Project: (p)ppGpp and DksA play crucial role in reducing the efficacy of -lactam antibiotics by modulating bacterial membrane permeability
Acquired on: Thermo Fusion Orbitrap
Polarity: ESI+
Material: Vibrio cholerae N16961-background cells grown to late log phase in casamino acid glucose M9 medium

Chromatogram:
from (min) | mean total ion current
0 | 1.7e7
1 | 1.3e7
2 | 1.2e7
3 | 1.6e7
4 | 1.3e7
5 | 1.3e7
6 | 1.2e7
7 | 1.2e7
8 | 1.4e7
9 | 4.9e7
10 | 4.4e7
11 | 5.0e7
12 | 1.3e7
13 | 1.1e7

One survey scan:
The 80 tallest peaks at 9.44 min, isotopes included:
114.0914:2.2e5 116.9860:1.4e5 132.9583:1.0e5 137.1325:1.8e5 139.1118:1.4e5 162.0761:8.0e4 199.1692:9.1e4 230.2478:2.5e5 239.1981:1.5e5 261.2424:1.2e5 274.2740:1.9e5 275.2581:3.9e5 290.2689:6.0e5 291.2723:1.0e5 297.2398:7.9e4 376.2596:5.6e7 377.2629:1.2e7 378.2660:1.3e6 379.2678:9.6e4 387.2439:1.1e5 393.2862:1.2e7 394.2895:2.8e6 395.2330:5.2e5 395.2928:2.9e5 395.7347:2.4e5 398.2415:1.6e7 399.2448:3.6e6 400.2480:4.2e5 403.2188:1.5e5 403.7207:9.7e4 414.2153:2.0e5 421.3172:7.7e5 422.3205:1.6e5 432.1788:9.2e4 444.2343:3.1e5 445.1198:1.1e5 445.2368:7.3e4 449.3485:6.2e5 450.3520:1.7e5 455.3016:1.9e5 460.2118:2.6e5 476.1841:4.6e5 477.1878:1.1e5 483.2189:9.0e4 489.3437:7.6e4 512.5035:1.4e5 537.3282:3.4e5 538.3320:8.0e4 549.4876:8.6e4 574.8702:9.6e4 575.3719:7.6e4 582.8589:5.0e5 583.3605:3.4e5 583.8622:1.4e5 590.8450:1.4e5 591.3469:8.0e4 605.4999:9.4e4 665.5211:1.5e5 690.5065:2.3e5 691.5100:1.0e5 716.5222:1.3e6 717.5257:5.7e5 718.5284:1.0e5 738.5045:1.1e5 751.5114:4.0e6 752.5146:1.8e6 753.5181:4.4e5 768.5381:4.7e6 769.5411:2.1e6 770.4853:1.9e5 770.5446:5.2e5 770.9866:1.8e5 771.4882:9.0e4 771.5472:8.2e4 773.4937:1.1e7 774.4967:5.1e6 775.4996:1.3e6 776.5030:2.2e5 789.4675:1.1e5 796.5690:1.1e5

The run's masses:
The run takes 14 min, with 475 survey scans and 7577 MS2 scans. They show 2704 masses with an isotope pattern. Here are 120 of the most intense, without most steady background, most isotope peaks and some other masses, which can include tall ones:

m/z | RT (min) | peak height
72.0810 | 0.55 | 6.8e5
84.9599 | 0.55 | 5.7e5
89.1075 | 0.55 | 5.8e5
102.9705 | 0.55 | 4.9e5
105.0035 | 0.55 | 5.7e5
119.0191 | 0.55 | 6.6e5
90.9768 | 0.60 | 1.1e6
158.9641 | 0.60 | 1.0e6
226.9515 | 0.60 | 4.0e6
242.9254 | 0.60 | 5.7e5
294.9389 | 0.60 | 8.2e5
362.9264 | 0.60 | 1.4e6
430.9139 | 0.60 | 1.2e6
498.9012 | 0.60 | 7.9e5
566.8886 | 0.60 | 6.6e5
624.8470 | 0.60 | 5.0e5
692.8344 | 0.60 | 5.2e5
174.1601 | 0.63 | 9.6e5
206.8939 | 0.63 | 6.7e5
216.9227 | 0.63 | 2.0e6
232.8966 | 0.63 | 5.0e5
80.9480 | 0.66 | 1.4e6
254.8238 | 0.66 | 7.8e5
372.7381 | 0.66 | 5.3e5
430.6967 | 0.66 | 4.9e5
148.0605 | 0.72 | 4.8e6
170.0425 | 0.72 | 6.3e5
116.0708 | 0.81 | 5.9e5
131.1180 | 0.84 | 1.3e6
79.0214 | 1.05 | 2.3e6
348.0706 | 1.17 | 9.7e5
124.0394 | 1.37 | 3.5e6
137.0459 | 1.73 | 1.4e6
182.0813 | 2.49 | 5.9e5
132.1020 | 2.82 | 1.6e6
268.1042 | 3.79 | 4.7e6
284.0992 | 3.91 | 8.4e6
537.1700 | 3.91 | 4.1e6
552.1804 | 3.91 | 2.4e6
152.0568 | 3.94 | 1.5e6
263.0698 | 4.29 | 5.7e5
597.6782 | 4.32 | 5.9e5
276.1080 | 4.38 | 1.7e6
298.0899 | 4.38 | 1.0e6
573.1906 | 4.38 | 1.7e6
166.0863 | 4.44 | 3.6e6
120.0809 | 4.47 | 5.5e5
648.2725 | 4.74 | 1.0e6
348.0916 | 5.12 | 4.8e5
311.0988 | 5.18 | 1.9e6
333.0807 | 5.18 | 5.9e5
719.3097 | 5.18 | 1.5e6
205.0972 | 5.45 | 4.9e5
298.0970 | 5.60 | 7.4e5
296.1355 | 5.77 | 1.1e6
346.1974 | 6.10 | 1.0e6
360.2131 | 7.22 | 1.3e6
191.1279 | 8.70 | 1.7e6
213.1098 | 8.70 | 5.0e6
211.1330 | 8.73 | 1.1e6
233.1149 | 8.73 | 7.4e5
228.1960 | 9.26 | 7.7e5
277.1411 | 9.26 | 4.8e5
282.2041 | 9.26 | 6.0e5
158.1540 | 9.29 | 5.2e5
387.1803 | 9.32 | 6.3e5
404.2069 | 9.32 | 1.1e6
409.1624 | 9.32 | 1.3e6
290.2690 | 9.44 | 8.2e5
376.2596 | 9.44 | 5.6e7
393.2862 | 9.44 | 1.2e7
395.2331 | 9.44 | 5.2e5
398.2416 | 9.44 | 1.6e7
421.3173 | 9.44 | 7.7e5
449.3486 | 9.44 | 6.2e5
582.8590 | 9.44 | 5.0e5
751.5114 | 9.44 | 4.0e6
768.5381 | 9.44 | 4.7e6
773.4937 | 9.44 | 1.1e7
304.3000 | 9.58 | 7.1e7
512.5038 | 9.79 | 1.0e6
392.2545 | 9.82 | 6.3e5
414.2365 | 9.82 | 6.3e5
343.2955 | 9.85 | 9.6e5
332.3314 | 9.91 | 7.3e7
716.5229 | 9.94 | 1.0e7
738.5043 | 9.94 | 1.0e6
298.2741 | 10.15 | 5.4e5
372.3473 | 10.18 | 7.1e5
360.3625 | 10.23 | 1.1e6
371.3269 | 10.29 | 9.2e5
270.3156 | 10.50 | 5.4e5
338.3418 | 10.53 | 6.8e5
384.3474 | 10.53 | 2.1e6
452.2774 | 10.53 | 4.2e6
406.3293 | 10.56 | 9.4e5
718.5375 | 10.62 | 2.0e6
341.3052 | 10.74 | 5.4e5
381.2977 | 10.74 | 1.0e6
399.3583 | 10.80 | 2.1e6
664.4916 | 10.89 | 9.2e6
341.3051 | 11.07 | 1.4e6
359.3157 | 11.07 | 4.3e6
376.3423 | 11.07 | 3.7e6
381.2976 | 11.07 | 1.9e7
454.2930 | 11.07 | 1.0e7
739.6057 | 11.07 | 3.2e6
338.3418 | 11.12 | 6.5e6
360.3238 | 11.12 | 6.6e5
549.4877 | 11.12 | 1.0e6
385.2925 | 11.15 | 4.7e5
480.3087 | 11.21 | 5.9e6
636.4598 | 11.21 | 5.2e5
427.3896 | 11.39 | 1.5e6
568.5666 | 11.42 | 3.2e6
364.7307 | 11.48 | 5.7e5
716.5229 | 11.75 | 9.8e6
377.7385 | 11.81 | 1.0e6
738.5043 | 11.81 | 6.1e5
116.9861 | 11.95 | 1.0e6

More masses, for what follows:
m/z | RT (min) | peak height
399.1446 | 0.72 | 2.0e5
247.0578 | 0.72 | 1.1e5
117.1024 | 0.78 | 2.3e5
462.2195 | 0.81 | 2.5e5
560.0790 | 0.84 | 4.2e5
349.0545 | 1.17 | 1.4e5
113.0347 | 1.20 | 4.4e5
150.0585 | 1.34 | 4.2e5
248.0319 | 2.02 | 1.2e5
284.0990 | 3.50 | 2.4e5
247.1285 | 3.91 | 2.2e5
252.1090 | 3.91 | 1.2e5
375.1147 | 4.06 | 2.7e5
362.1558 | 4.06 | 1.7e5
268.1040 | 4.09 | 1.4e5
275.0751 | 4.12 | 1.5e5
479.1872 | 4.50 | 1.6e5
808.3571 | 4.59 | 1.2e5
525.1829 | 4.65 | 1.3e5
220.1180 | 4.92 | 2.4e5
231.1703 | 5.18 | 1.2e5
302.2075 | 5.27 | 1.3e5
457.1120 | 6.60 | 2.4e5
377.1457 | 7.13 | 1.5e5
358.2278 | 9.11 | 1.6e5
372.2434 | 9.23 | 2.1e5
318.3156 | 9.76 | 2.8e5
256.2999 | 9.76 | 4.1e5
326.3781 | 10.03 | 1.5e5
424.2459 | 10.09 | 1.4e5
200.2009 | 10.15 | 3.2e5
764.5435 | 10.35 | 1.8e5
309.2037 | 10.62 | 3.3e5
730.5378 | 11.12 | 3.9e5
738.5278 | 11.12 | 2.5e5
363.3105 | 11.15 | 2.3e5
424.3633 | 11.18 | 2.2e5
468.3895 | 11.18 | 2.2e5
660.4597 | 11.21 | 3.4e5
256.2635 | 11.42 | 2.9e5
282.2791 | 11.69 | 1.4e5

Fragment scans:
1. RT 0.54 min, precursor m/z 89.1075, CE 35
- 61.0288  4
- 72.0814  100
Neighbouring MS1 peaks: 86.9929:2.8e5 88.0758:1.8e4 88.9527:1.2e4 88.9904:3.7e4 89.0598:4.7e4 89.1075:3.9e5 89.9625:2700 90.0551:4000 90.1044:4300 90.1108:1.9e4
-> Best structure, with high confidence: Putrescine, NCCCCN (C4H12N2, [M+H]+). Likely class: Organonitrogen compounds.
Ranked candidates for C4H12N2 [M+H]+:
Putrescine, NCCCCN (0.93)
none of these (0.07)
Assigned peaks:
m/z 72.0814 C4H10N+

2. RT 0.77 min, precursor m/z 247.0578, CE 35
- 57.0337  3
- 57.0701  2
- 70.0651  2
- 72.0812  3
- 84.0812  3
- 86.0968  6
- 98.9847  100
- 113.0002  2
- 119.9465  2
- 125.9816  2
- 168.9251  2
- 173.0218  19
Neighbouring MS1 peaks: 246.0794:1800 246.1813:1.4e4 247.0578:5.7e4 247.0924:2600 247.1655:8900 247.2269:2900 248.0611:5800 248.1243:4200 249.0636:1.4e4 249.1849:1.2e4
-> [M+H]+ of C6H15O8P; best candidate, uncertain: glycero-3-phospho-(1'-glycerol), O=P(O)(OCC(O)CO)OCC(O)CO.
Ranked candidates for C6H15O8P [M+H]+:
glycero-3-phospho-(1'-glycerol), O=P(O)(OCC(O)CO)OCC(O)CO (0.60)
bis(1,3-dihydroxypropan-2-yl) hydrogen phosphate, O=P(O)(OC(CO)CO)OC(CO)CO (0.05)
O=P(O)(OCC(O)CO)OC(CO)CO (0.04)
none of these (0.31)
Assigned peaks:
m/z 98.9847 H4O4P+
m/z 173.0218 C3H10O6P+

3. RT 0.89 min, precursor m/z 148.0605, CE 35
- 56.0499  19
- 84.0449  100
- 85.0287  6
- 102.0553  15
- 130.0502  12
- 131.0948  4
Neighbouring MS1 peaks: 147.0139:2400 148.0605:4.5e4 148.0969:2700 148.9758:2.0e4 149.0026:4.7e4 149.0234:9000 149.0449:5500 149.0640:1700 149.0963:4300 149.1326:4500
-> [M+H]+, C5H9NO4, C(CC(=O)O)C(N)C(=O)O, glutamic acid [level 2]. (Carboxylic acids and derivatives).
Assigned peaks:
m/z 56.0499 C3H6N+
m/z 84.0449 C4H6NO+
m/z 85.0287 C4H5O2+
m/z 102.0553 C4H8NO2+
m/z 130.0502 C5H8NO3+

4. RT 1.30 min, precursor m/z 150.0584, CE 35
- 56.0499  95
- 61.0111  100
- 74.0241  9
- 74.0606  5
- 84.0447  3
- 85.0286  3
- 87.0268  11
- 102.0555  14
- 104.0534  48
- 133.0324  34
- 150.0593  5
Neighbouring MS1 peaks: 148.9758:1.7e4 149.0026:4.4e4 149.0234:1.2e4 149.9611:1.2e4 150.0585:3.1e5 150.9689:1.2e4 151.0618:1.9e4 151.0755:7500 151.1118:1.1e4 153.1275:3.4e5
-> [M+H]+, C5H11NO2S, CSCCC(N)C(=O)O, Methionine [level 2] Regioisomers cannot be ruled out by MS2. Compound class: Organic acids and derivatives / Carboxylic acids and derivatives.
Assigned peaks:
m/z 56.0499 C3H6N+
m/z 61.0111 C2H5S+
m/z 74.0241 C2H4NO2+
m/z 74.0606 C3H8NO+
m/z 84.0447 C4H6NO+
m/z 85.0286 C4H5O2+
m/z 87.0268 C4H7S+
m/z 102.0555 C4H8NO2+
m/z 104.0534 C4H10NS+
m/z 133.0324 C5H9O2S+
m/z 150.0593 precursor

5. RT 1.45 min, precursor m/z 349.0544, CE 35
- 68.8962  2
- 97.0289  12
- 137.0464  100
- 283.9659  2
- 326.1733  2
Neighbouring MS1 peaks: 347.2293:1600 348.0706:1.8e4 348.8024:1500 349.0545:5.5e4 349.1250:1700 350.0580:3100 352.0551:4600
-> [M+H]+ of C10H13N4O8P; probably Inosine-5'-monophosphate, O=c1nc[nH]c2c1ncn2C1OC(COP(=O)(O)O)C(O)C1O or a near isomer.
Ranked candidates for C10H13N4O8P [M+H]+:
Inosine-5'-monophosphate, O=c1nc[nH]c2c1ncn2C1OC(COP(=O)(O)O)C(O)C1O (0.30)
Inosine 2'-phosphate, O=c1nc[nH]c2c1ncn2C1OC(CO)C(O)C1OP(=O)(O)O (0.03)
none of these (0.67)
Assigned peaks:
m/z 97.0289 C5H5O2+
m/z 137.0464 C5H5N4O+

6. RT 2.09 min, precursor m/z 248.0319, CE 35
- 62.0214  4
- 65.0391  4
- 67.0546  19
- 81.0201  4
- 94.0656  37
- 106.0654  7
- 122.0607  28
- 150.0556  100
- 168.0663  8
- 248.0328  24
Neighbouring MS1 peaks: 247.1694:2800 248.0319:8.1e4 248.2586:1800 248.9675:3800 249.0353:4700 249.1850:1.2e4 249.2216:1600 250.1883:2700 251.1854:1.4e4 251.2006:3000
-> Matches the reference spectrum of Pyridoxal 5'-phosphate. Formula C8H10NO6P, ion [M+H]+, structure Cc1ncc(COP(=O)(O)O)c(C=O)c1O. Class: Organoheterocyclic compounds / Pyridines and derivatives.
Assigned peaks:
m/z 65.0391 C5H5+
m/z 67.0546 C5H7+
m/z 94.0656 C6H8N+
m/z 106.0654 C7H8N+
m/z 122.0607 C7H8NO+
m/z 150.0556 C8H8NO2+ (piece *Cc1cnc(C)c(O)c1C=O)
m/z 168.0663 C8H10NO3+ (piece *OCc1cnc(C)c(O)c1C=O)
m/z 248.0328 precursor

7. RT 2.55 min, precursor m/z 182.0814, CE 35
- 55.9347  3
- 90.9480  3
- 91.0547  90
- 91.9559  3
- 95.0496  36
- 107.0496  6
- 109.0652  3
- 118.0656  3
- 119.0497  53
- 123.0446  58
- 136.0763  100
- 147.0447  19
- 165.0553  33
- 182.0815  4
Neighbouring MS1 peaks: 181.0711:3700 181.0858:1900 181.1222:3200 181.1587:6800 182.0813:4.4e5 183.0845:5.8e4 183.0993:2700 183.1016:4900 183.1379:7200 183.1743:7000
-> [M+H]+ of Tyrosine (C9H11NO3); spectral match. NC(Cc1ccc(O)cc1)C(=O)O. Compound class: Organic acids and derivatives / Carboxylic acids and derivatives.
Assigned peaks:
m/z 91.0547 C7H7+ benzyl/tropylium
m/z 95.0496 C6H7O+ (piece *c1ccc(O)cc1)
m/z 107.0496 C7H7O+ hydroxybenzyl
m/z 109.0652 C7H9O+ (piece *Cc1ccc(O)cc1)
m/z 118.0656 C8H8N+
m/z 119.0497 C8H7O+
m/z 123.0446 C7H7O2+
m/z 136.0763 C8H10NO+ tyrosine immonium
m/z 147.0447 C9H7O2+
m/z 165.0553 C9H9O3+
m/z 182.0815 precursor

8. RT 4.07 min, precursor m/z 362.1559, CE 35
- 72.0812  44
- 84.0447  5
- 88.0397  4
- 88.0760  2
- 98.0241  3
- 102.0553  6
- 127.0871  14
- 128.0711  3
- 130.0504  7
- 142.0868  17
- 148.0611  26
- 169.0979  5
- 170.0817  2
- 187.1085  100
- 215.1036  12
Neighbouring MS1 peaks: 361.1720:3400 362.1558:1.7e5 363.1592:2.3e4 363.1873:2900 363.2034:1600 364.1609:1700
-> Tentatively Asp-Val-Glu, CC(C)C(NC(=O)C(N)CC(=O)O)C(=O)NC(CCC(=O)O)C(=O)O or a related isomer (C14H23N3O8, [M+H]+). Likely class: Polypeptides.
Ranked candidates for C14H23N3O8 [M+H]+:
Asp-Val-Glu, CC(C)C(NC(=O)C(N)CC(=O)O)C(=O)NC(CCC(=O)O)C(=O)O (0.42)
Val-Asp-Glu, CC(C)C(N)C(=O)NC(CC(=O)O)C(=O)NC(CCC(=O)O)C(=O)O (0.07)
none of these (0.51)
Assigned peaks:
m/z 72.0812 C4H10N+
m/z 84.0447 C4H6NO+
m/z 88.0397 C3H6NO2+
m/z 102.0553 C4H8NO2+
m/z 127.0871 C6H11N2O+
m/z 130.0504 C5H8NO3+
m/z 142.0868 C7H12NO2+
m/z 148.0611 C5H10NO4+
m/z 169.0979 C8H13N2O2+
m/z 187.1085 C8H15N2O3+
m/z 215.1036 C9H15N2O4+

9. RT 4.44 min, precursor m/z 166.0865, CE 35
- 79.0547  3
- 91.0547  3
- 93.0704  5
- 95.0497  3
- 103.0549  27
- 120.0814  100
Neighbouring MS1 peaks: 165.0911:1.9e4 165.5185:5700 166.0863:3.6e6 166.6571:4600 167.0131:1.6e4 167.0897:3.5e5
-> [M+H]+, C9H11NO2, NC(Cc1ccccc1)C(=O)O, Phenylalanine [level 2] No standard was run, so an isomer is possible. Belongs to Organic acids and derivatives > Carboxylic acids and derivatives.
Assigned peaks:
m/z 79.0547 C6H7+ (piece *c1ccccc1)
m/z 91.0547 C7H7+ benzyl/tropylium
m/z 93.0704 C7H9+ (piece *Cc1ccccc1)
m/z 95.0497 C6H7O+
m/z 103.0549 C8H7+
m/z 120.0814 C8H10N+ phenylalanine immonium

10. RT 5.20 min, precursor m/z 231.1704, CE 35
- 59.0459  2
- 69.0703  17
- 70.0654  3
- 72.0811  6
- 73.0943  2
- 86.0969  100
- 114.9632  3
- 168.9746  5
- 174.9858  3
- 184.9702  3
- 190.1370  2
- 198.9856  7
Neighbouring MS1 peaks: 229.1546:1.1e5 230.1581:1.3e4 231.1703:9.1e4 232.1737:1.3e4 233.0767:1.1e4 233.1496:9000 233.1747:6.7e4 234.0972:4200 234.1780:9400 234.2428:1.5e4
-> Tentatively H-Ile-Val-OH, CCC(C)C(N)C(=O)NC(C(=O)O)C(C)C or a related isomer (C11H22N2O3, [M+H]+). Likely class: Carboxylic acids and derivatives.
Assigned peaks:
m/z 69.0703 C5H9+
m/z 72.0811 C4H10N+
m/z 86.0969 C5H12N+

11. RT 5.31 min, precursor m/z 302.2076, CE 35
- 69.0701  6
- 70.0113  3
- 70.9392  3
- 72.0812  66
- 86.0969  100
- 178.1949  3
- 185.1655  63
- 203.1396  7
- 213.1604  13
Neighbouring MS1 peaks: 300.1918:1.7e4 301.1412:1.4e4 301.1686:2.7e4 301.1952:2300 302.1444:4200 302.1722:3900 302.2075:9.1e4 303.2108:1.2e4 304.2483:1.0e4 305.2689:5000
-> Tentatively Ile-Val-Ala, CCC(C)C(N)C(=O)NC(C(=O)NC(C)C(=O)O)C(C)C or a related isomer (C14H27N3O4, [M+H]+). Likely class: Polypeptides.
Ranked candidates for C14H27N3O4 [M+H]+:
Ile-Val-Ala, CCC(C)C(N)C(=O)NC(C(=O)NC(C)C(=O)O)C(C)C (0.24)
Val-Ile-Ala, CCC(C)C(NC(=O)C(N)C(C)C)C(=O)NC(C)C(=O)O (0.04)
Leu-Val-Ala, CC(C)CC(N)C(=O)NC(C(=O)NC(C)C(=O)O)C(C)C (0.03)
none of these (0.69)
Assigned peaks:
m/z 69.0701 C5H9+
m/z 72.0812 C4H10N+
m/z 86.0969 C5H12N+
m/z 185.1655 C10H21N2O+
m/z 203.1396 C9H19N2O3+
m/z 213.1604 C11H21N2O2+

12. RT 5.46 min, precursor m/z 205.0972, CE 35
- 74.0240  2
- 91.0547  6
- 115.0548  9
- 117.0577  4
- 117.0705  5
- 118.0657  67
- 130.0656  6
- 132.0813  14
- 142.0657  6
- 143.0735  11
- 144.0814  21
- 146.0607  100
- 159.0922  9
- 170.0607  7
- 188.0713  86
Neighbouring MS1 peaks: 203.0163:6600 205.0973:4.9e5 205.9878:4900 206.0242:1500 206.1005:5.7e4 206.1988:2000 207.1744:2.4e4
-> Putatively Tryptophan (C11H12N2O2, [M+H]+): NC(Cc1c[nH]c2ccccc12)C(=O)O. (Organoheterocyclic compounds / Indoles and derivatives).
Assigned peaks:
m/z 74.0240 C2H4NO2+
m/z 91.0547 C7H7+
m/z 115.0548 C9H7+
m/z 117.0705 C9H9+
m/z 118.0657 C8H8N+ (piece *c1c[nH]c2ccccc12)
m/z 130.0656 C9H8N+ indolylmethyl (quinolinium)
m/z 132.0813 C9H10N+ (piece *Cc1c[nH]c2ccccc12)
m/z 142.0657 C10H8N+
m/z 143.0735 C10H9N+•
m/z 144.0814 C10H10N+
m/z 146.0607 C9H8NO+
m/z 159.0922 C10H11N2+ tryptophan immonium
m/z 170.0607 C11H8NO+
m/z 188.0713 C11H10NO2+

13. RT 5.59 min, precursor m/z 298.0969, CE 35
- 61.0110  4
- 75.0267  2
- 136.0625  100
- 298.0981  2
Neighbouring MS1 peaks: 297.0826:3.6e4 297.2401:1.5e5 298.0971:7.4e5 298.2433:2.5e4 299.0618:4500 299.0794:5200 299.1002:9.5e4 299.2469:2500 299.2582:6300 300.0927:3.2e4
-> Level 2: 5'-methylthioadenosine | C11H15N5O3S | [M+H]+ | CSCC1OC(n2cnc3c(N)ncnc32)C(O)C1O. Belongs to Nucleosides, nucleotides, and analogues / 5-deoxyribonucleosides.
Assigned peaks:
m/z 61.0110 C2H5S+
m/z 75.0267 C3H7S+
m/z 136.0625 C5H6N5+ protonated adenine
m/z 298.0981 precursor

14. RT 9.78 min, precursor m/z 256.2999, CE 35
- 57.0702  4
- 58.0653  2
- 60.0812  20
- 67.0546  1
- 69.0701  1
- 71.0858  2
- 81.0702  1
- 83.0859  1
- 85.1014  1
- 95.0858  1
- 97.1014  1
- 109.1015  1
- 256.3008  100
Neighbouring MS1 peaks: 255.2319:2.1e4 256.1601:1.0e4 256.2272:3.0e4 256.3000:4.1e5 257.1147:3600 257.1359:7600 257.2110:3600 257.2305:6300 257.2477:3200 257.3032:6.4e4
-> [M]+ of C17H38N: Trimethyltetradecylammonium, CCCCCCCCCCCCCC[N+](C)(C)C, or an isomer much like it. Likely class: Organonitrogen compounds.
Assigned peaks:
m/z 57.0702 C4H9+
m/z 58.0653 C3H8N+
m/z 60.0812 C3H10N+
m/z 69.0701 C5H9+
m/z 71.0858 C5H11+
m/z 83.0859 C6H11+
m/z 85.1014 C6H13+
m/z 97.1014 C7H13+
m/z 256.3008 precursor

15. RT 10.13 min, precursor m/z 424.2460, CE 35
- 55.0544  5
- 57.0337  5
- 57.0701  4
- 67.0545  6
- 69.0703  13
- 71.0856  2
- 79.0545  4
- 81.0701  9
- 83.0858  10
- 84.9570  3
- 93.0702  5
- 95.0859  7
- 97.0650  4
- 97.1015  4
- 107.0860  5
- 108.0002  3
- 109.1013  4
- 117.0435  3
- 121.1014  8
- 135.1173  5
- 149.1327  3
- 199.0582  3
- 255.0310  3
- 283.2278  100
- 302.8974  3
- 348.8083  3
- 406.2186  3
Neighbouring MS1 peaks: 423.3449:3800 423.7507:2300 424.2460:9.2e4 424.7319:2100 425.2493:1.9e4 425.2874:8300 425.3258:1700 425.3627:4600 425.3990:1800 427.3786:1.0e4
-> Lipid: LPE 14:1 (C19H38NO7P, [M+H]+). Double-bond position and branching are not determined.
Assigned peaks:
m/z 55.0544 C4H7+
m/z 57.0337 C3H5O+
m/z 67.0545 C5H7+
m/z 69.0703 C5H9+
m/z 79.0545 C6H7+
m/z 81.0701 C6H9+
m/z 83.0858 C6H11+
m/z 93.0702 C7H9+
m/z 95.0859 C7H11+
m/z 107.0860 C8H11+
m/z 121.1014 C9H13+
m/z 135.1173 C10H15+
m/z 283.2278 C17H31O3+

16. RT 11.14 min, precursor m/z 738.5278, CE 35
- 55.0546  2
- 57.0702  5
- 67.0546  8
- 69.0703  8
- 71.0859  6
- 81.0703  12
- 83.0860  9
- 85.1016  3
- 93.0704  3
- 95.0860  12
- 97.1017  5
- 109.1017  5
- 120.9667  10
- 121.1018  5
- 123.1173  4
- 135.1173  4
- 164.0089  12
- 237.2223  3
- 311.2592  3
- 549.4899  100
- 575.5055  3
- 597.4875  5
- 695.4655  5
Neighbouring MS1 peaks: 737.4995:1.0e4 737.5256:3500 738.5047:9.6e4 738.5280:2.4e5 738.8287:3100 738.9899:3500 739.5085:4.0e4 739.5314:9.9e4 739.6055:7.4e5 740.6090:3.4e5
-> Lipid: PG 32:1 (C38H73O10P, [M+NH4]+).
Assigned peaks:
m/z 57.0702 C4H9+
m/z 67.0546 C5H7+
m/z 69.0703 C5H9+
m/z 71.0859 C5H11+
m/z 81.0703 C6H9+
m/z 83.0860 C6H11+
m/z 95.0860 C7H11+
m/z 97.1017 C7H13+
m/z 109.1017 C8H13+
m/z 121.1018 C9H13+
m/z 549.4899 C35H65O4+
m/z 597.4875 C32H70O7P+

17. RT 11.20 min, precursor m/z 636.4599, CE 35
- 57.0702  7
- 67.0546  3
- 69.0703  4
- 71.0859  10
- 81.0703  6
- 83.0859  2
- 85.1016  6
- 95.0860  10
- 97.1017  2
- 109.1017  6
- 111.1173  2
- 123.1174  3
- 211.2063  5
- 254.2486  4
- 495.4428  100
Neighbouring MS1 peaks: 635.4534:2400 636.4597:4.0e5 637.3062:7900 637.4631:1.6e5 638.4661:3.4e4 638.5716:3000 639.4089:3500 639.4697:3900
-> Lipid: PE 28:0 (C33H66NO8P, [M+H]+).
Assigned peaks:
m/z 57.0702 C4H9+
m/z 71.0859 C5H11+
m/z 81.0703 C6H9+
m/z 85.1016 C6H13+
m/z 95.0860 C7H11+
m/z 109.1017 C8H13+
m/z 211.2063 C14H27O+
m/z 495.4428 C31H59O4+

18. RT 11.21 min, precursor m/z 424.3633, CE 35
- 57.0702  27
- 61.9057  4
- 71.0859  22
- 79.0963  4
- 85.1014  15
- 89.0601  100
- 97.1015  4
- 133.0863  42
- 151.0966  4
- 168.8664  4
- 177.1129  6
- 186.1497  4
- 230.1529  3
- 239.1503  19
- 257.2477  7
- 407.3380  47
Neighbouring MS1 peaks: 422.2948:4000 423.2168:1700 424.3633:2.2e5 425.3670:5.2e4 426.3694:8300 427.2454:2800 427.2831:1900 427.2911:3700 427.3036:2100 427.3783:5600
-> [M+NH4]+ of C22H46O6; probably Laureth-5, CCCCCCCCCCCCOCCOCCOCCOCCOCCO or a near isomer. Likely class: Organooxygen compounds.
Assigned peaks:
m/z 57.0702 C4H9+
m/z 71.0859 C5H11+
m/z 85.1014 C6H13+
m/z 151.0966 C6H15O4+
m/z 239.1503 C10H23O6+
m/z 407.3380 C22H47O6+

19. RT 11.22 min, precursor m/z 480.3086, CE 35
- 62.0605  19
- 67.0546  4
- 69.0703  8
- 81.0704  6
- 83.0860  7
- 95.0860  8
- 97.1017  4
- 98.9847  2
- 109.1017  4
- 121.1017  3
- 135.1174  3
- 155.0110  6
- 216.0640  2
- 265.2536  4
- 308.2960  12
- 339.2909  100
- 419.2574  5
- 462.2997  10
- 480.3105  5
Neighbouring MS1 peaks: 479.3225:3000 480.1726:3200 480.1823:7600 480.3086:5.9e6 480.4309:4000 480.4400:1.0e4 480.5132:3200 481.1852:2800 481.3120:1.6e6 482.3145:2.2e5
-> [M+H]+ of LPE 18:1, C23H46NO7P (rule-based lipid annotation).
Assigned peaks:
m/z 62.0605 C2H8NO+
m/z 67.0546 C5H7+
m/z 69.0703 C5H9+
m/z 81.0704 C6H9+
m/z 83.0860 C6H11+
m/z 95.0860 C7H11+
m/z 97.1017 C7H13+
m/z 109.1017 C8H13+
m/z 155.0110 C3H8O5P+
m/z 265.2536 C18H33O+
m/z 308.2960 C20H38NO+
m/z 339.2909 C21H39O3+
m/z 419.2574 C21H40O6P+
m/z 462.2997 C23H45NO6P+
m/z 480.3105 precursor

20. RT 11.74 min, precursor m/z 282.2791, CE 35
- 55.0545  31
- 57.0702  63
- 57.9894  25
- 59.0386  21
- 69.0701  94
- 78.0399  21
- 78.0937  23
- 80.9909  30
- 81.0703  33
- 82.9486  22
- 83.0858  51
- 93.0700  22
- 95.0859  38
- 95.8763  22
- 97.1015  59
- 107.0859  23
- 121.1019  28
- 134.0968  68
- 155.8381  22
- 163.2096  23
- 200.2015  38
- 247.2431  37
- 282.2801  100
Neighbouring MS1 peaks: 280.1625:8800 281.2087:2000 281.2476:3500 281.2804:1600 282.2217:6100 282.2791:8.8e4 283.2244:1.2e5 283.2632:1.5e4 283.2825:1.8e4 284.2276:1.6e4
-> A weak lead: FA 18:1 amide, C18H35NO, [M+H]+.
Assigned peaks:
m/z 55.0545 C4H7+
m/z 57.0702 C4H9+
m/z 69.0701 C5H9+
m/z 81.0703 C6H9+
m/z 83.0858 C6H11+
m/z 93.0700 C7H9+
m/z 95.0859 C7H11+
m/z 97.1015 C7H13+
m/z 107.0859 C8H11+
m/z 121.1019 C9H13+
m/z 200.2015 C12H26NO+
m/z 247.2431 C18H31+
m/z 282.2801 precursor

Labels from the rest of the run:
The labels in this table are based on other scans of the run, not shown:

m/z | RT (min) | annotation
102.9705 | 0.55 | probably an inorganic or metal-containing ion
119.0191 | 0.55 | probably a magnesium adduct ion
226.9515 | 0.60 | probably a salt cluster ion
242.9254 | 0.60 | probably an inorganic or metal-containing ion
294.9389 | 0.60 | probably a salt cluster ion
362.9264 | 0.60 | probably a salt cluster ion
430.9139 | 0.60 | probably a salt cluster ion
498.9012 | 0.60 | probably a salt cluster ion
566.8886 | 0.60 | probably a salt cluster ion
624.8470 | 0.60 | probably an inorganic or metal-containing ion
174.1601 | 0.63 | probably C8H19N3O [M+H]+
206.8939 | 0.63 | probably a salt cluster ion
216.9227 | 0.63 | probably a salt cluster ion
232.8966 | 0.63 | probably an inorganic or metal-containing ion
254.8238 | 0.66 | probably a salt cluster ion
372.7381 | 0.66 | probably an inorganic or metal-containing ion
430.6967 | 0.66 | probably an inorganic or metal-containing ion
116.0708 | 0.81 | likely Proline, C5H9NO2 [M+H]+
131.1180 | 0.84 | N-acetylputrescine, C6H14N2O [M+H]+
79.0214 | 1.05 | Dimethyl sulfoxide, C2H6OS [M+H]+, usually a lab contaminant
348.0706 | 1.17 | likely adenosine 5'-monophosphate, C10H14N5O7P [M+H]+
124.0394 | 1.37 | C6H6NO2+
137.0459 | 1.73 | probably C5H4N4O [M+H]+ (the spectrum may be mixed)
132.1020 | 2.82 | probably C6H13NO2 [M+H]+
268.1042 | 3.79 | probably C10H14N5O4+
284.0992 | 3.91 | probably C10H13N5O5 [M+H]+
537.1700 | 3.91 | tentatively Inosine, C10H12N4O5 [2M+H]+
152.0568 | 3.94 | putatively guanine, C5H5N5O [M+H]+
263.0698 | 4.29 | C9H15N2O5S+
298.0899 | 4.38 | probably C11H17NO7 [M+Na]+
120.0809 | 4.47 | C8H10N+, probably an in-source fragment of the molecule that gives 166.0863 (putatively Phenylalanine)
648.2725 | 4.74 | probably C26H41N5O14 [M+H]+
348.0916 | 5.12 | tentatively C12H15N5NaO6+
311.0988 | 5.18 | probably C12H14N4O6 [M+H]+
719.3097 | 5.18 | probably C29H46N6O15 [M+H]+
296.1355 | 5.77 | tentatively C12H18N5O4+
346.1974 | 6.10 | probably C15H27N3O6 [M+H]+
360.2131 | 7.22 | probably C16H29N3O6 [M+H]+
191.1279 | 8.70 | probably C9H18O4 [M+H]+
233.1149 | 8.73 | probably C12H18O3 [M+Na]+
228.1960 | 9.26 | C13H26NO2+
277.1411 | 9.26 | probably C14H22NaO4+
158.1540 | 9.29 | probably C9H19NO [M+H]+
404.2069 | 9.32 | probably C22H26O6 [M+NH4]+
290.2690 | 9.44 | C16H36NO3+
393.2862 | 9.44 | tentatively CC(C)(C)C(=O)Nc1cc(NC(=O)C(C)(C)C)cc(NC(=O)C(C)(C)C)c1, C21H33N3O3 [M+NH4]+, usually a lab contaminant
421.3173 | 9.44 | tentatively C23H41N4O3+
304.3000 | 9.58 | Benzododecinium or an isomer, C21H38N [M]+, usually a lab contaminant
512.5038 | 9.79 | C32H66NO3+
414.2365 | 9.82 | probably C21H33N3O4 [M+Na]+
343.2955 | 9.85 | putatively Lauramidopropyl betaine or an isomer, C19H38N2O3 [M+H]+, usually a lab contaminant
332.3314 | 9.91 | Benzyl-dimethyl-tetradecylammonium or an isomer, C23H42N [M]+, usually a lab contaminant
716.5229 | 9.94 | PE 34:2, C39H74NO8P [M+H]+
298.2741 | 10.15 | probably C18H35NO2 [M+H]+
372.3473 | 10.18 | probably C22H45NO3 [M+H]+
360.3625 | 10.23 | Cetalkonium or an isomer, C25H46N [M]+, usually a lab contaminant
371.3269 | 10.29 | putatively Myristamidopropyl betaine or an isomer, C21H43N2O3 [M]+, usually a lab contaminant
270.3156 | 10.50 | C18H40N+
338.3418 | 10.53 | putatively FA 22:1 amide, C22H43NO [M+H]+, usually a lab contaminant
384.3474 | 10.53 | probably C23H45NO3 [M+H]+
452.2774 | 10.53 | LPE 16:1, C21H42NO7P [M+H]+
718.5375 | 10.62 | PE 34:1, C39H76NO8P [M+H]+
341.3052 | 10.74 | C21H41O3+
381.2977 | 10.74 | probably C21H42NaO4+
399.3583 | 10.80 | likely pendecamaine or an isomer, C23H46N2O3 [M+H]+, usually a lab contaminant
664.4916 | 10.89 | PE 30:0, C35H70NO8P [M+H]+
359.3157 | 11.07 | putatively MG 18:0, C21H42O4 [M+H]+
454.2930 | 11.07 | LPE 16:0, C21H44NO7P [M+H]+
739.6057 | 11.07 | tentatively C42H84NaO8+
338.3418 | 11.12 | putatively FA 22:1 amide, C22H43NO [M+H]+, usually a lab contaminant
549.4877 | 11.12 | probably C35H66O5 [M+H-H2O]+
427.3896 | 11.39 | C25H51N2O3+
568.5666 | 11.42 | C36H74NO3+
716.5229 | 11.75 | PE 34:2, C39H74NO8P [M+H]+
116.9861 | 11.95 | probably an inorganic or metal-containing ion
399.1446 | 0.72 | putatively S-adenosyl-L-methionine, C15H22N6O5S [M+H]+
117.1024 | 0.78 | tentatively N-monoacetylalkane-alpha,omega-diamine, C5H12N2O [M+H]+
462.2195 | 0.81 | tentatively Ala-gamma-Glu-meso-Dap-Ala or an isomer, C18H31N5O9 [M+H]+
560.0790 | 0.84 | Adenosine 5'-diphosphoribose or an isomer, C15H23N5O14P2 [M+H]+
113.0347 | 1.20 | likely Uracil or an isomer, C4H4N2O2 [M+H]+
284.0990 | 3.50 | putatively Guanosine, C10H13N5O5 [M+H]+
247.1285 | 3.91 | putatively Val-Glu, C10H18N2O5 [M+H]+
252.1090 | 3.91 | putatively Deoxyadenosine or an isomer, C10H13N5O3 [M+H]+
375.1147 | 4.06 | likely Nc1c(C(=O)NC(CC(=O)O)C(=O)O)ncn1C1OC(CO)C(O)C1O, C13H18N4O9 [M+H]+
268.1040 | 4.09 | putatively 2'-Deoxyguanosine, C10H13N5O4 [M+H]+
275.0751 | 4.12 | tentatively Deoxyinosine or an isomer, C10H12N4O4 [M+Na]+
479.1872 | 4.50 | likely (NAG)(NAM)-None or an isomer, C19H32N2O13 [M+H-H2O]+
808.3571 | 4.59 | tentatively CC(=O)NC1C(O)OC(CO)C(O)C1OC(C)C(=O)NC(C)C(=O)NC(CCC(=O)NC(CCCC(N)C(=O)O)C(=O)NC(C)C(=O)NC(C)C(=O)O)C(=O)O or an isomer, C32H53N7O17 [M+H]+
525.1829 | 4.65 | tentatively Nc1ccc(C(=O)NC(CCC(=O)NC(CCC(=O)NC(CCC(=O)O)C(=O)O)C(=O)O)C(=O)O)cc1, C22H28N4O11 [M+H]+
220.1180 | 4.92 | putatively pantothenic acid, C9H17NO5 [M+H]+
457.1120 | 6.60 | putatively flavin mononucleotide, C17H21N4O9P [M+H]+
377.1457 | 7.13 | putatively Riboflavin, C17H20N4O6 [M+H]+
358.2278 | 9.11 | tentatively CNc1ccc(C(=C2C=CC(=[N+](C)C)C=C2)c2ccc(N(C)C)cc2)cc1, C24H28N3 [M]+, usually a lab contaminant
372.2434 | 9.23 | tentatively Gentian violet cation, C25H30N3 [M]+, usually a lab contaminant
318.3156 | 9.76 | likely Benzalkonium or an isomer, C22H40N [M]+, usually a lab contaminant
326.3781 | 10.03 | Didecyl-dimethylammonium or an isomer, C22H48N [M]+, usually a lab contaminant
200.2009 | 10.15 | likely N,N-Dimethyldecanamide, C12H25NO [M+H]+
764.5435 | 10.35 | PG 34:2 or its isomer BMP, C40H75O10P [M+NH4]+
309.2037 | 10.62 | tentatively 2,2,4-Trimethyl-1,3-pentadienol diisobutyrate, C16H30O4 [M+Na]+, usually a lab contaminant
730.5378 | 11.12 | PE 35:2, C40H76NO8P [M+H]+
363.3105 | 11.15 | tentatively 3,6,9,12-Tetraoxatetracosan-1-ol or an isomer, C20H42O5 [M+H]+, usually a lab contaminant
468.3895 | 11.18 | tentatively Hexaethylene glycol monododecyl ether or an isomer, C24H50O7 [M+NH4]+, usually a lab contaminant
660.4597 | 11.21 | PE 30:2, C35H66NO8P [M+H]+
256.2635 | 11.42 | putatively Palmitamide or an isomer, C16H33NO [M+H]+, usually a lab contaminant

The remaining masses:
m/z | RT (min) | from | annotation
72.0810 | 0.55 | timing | probably [M+H-NH3]+ of the molecule that gives 89.1075 (Putrescine)
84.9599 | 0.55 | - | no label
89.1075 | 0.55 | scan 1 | Putrescine, C4H12N2 [M+H]+
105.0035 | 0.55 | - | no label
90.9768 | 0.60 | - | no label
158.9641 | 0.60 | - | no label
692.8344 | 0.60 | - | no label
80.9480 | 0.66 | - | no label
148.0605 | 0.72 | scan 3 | putatively glutamic acid, C5H9NO4 [M+H]+
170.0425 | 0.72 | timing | probably [M+Na]+ of the molecule that gives 148.0605 (putatively glutamic acid)
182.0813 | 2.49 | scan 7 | putatively Tyrosine, C9H11NO3 [M+H]+
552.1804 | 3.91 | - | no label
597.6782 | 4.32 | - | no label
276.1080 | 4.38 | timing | probably [M+H]+ of the molecule that gives 298.0899 (C11H17NO7)
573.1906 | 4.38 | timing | probably [2M+Na]+ of the molecule that gives 298.0899 (C11H17NO7)
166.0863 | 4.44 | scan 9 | putatively Phenylalanine, C9H11NO2 [M+H]+
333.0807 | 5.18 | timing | probably [M+Na]+ of the molecule that gives 311.0988 (C12H14N4O6)
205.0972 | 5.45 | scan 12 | putatively Tryptophan, C11H12N2O2 [M+H]+
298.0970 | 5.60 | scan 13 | putatively 5'-methylthioadenosine, C11H15N5O3S [M+H]+
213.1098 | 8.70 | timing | probably [M+Na]+ of the molecule that gives 191.1279 (C9H18O4)
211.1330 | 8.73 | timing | probably [M+H]+ of the molecule that gives 233.1149 (C12H18O3)
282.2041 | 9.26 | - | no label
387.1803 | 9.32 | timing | probably [M+H]+ of the molecule that gives 404.2069 (C22H26O6)
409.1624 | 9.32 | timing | probably [M+Na]+ of the molecule that gives 404.2069 (C22H26O6)
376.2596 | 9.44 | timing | probably [M+H]+ of the molecule that gives 393.2862 (C21H33N3O3), usually a lab contaminant
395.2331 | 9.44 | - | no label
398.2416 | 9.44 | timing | probably [M+Na]+ of the molecule that gives 393.2862 (C21H33N3O3), usually a lab contaminant
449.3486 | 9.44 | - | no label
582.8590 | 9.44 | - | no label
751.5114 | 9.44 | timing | probably [2M+H]+ of the molecule that gives 393.2862 (C21H33N3O3), usually a lab contaminant
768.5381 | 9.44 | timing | probably [2M+NH4]+ of the molecule that gives 393.2862 (C21H33N3O3), usually a lab contaminant
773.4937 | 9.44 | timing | probably [2M+Na]+ of the molecule that gives 393.2862 (C21H33N3O3), usually a lab contaminant
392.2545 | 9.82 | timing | probably [M+H]+ of the molecule that gives 414.2365 (C21H33N3O4)
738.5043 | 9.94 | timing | probably [M+Na]+ of the molecule that gives 716.5229 (PE 34:2)
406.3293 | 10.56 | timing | probably [M+Na]+ of the molecule that gives 384.3474 (C23H45NO3)
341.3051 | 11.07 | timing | probably [M+H-H2O]+ of the molecule that gives 359.3157 (putatively MG 18:0)
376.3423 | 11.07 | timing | probably [M+NH4]+ of the molecule that gives 359.3157 (putatively MG 18:0)
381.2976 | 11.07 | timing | probably [M+Na]+ of the molecule that gives 359.3157 (putatively MG 18:0)
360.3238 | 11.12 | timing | probably [M+Na]+ of the molecule that gives 338.3418 (putatively FA 22:1 amide), usually a lab contaminant
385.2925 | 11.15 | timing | probably [M+Na]+ of the molecule that gives 363.3105 (tentatively 3,6,9,12-Tetraoxatetracosan-1-ol or an isomer), usually a lab contaminant
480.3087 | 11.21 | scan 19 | LPE 18:1, C23H46NO7P [M+H]+
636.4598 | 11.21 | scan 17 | PE 28:0, C33H66NO8P [M+H]+
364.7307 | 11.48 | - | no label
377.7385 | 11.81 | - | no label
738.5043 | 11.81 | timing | probably [M+Na]+ of the molecule that gives 716.5229 (PE 34:2)
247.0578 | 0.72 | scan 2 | tentatively glycero-3-phospho-(1'-glycerol), C6H15O8P [M+H]+
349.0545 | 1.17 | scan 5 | likely Inosine-5'-monophosphate or an isomer, C10H13N4O8P [M+H]+
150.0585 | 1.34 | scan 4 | putatively Methionine, C5H11NO2S [M+H]+
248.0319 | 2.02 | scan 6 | putatively Pyridoxal 5'-phosphate, C8H10NO6P [M+H]+
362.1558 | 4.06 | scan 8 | tentatively Asp-Val-Glu or an isomer, C14H23N3O8 [M+H]+
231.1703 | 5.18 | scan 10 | tentatively H-Ile-Val-OH or an isomer, C11H22N2O3 [M+H]+
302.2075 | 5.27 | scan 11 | tentatively Ile-Val-Ala or an isomer, C14H27N3O4 [M+H]+
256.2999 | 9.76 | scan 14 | Trimethyltetradecylammonium or an isomer, C17H38N [M]+, usually a lab contaminant
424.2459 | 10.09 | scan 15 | LPE 14:1, C19H38NO7P [M+H]+
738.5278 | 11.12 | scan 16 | PG 32:1 or its isomer BMP, C38H73O10P [M+NH4]+
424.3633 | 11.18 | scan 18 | likely Laureth-5 or an isomer, C22H46O6 [M+NH4]+, usually a lab contaminant
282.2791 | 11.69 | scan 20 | tentatively FA 18:1 amide, C18H35NO [M+H]+, usually a lab contaminant

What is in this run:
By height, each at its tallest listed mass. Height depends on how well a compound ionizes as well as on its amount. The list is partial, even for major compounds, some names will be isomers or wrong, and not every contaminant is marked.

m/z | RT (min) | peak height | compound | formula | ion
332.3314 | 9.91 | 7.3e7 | Benzyl-dimethyl-tetradecylammonium or an isomer, usually a lab contaminant | C23H42N | [M]+
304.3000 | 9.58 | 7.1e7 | Benzododecinium or an isomer, usually a lab contaminant | C21H38N | [M]+
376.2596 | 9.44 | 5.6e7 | tentatively CC(C)(C)C(=O)Nc1cc(NC(=O)C(C)(C)C)cc(NC(=O)C(C)(C)C)c1, usually a lab contaminant | C21H33N3O3 | probably [M+H]+
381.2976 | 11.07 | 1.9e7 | putatively MG 18:0 | C21H42O4 | probably [M+Na]+
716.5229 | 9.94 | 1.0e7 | PE 34:2 | C39H74NO8P | [M+H]+
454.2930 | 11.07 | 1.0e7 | LPE 16:0 | C21H44NO7P | [M+H]+
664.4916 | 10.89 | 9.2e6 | PE 30:0 | C35H70NO8P | [M+H]+
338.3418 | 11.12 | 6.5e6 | putatively FA 22:1 amide, usually a lab contaminant | C22H43NO | [M+H]+
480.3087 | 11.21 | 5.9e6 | LPE 18:1 | C23H46NO7P | [M+H]+
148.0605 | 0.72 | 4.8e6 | putatively glutamic acid | C5H9NO4 | [M+H]+
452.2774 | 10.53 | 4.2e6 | LPE 16:1 | C21H42NO7P | [M+H]+
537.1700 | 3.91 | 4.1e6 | tentatively Inosine | C10H12N4O5 | [2M+H]+
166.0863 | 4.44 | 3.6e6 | putatively Phenylalanine | C9H11NO2 | [M+H]+
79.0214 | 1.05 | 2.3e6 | Dimethyl sulfoxide, usually a lab contaminant | C2H6OS | [M+H]+
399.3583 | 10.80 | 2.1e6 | likely pendecamaine or an isomer, usually a lab contaminant | C23H46N2O3 | [M+H]+
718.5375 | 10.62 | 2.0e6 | PE 34:1 | C39H76NO8P | [M+H]+
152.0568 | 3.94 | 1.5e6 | putatively guanine | C5H5N5O | [M+H]+
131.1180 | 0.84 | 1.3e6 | N-acetylputrescine | C6H14N2O | [M+H]+
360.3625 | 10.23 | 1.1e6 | Cetalkonium or an isomer, usually a lab contaminant | C25H46N | [M]+
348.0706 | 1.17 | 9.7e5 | likely adenosine 5'-monophosphate | C10H14N5O7P | [M+H]+
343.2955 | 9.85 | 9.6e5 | putatively Lauramidopropyl betaine or an isomer, usually a lab contaminant | C19H38N2O3 | [M+H]+
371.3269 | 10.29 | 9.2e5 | putatively Myristamidopropyl betaine or an isomer, usually a lab contaminant | C21H43N2O3 | [M]+
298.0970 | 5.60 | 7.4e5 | putatively 5'-methylthioadenosine | C11H15N5O3S | [M+H]+
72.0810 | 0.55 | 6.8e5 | Putrescine | C4H12N2 | probably [M+H-NH3]+
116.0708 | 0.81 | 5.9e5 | likely Proline | C5H9NO2 | [M+H]+
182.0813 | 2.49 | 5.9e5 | putatively Tyrosine | C9H11NO3 | [M+H]+
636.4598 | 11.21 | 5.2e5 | PE 28:0 | C33H66NO8P | [M+H]+
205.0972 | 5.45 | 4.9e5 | putatively Tryptophan | C11H12N2O2 | [M+H]+
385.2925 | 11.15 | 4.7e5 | tentatively 3,6,9,12-Tetraoxatetracosan-1-ol or an isomer, usually a lab contaminant | C20H42O5 | probably [M+Na]+
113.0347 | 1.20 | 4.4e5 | likely Uracil or an isomer | C4H4N2O2 | [M+H]+
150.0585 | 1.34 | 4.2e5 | putatively Methionine | C5H11NO2S | [M+H]+
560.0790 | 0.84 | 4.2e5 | Adenosine 5'-diphosphoribose or an isomer | C15H23N5O14P2 | [M+H]+
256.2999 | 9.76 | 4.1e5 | Trimethyltetradecylammonium or an isomer, usually a lab contaminant | C17H38N | [M]+
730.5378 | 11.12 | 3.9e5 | PE 35:2 | C40H76NO8P | [M+H]+
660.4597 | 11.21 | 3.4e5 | PE 30:2 | C35H66NO8P | [M+H]+
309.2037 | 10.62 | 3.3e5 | tentatively 2,2,4-Trimethyl-1,3-pentadienol diisobutyrate, usually a lab contaminant | C16H30O4 | [M+Na]+
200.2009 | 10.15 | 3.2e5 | likely N,N-Dimethyldecanamide | C12H25NO | [M+H]+
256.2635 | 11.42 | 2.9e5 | putatively Palmitamide or an isomer, usually a lab contaminant | C16H33NO | [M+H]+
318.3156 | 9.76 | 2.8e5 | likely Benzalkonium or an isomer, usually a lab contaminant | C22H40N | [M]+
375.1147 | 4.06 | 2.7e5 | likely Nc1c(C(=O)NC(CC(=O)O)C(=O)O)ncn1C1OC(CO)C(O)C1O | C13H18N4O9 | [M+H]+
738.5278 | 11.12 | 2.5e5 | PG 32:1 or its isomer BMP | C38H73O10P | [M+NH4]+
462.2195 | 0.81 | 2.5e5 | tentatively Ala-gamma-Glu-meso-Dap-Ala or an isomer | C18H31N5O9 | [M+H]+
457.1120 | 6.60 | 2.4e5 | putatively flavin mononucleotide | C17H21N4O9P | [M+H]+
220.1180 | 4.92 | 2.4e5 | putatively pantothenic acid | C9H17NO5 | [M+H]+
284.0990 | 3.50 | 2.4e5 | putatively Guanosine | C10H13N5O5 | [M+H]+
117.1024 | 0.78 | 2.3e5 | tentatively N-monoacetylalkane-alpha,omega-diamine | C5H12N2O | [M+H]+
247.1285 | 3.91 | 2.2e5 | putatively Val-Glu | C10H18N2O5 | [M+H]+
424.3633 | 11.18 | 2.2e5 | likely Laureth-5 or an isomer, usually a lab contaminant | C22H46O6 | [M+NH4]+
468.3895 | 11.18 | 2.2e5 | tentatively Hexaethylene glycol monododecyl ether or an isomer, usually a lab contaminant | C24H50O7 | [M+NH4]+
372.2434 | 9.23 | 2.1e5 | tentatively Gentian violet cation, usually a lab contaminant | C25H30N3 | [M]+
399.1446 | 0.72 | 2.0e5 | putatively S-adenosyl-L-methionine | C15H22N6O5S | [M+H]+
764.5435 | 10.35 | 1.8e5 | PG 34:2 or its isomer BMP | C40H75O10P | [M+NH4]+
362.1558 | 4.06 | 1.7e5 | tentatively Asp-Val-Glu or an isomer | C14H23N3O8 | [M+H]+
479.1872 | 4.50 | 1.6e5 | likely (NAG)(NAM)-None or an isomer | C19H32N2O13 | [M+H-H2O]+
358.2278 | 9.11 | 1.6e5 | tentatively CNc1ccc(C(=C2C=CC(=[N+](C)C)C=C2)c2ccc(N(C)C)cc2)cc1, usually a lab contaminant | C24H28N3 | [M]+
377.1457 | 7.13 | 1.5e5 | putatively Riboflavin | C17H20N4O6 | [M+H]+
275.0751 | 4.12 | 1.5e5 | tentatively Deoxyinosine or an isomer | C10H12N4O4 | [M+Na]+
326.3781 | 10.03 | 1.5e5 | Didecyl-dimethylammonium or an isomer, usually a lab contaminant | C22H48N | [M]+
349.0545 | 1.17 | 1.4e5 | likely Inosine-5'-monophosphate or an isomer | C10H13N4O8P | [M+H]+
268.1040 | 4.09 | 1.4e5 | putatively 2'-Deoxyguanosine | C10H13N5O4 | [M+H]+
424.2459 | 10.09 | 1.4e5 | LPE 14:1 | C19H38NO7P | [M+H]+
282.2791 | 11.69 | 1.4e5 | tentatively FA 18:1 amide, usually a lab contaminant | C18H35NO | [M+H]+
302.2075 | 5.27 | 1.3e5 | tentatively Ile-Val-Ala or an isomer | C14H27N3O4 | [M+H]+
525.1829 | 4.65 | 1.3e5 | tentatively Nc1ccc(C(=O)NC(CCC(=O)NC(CCC(=O)NC(CCC(=O)O)C(=O)O)C(=O)O)C(=O)O)cc1 | C22H28N4O11 | [M+H]+
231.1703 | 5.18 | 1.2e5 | tentatively H-Ile-Val-OH or an isomer | C11H22N2O3 | [M+H]+
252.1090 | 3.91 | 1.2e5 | putatively Deoxyadenosine or an isomer | C10H13N5O3 | [M+H]+
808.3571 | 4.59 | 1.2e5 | tentatively CC(=O)NC1C(O)OC(CO)C(O)C1OC(C)C(=O)NC(C)C(=O)NC(CCC(=O)NC(CCCC(N)C(=O)O)C(=O)NC(C)C(=O)NC(C)C(=O)O)C(=O)O or an isomer | C32H53N7O17 | [M+H]+
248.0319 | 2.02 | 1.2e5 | putatively Pyridoxal 5'-phosphate | C8H10NO6P | [M+H]+
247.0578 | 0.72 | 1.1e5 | tentatively glycero-3-phospho-(1'-glycerol) | C6H15O8P | [M+H]+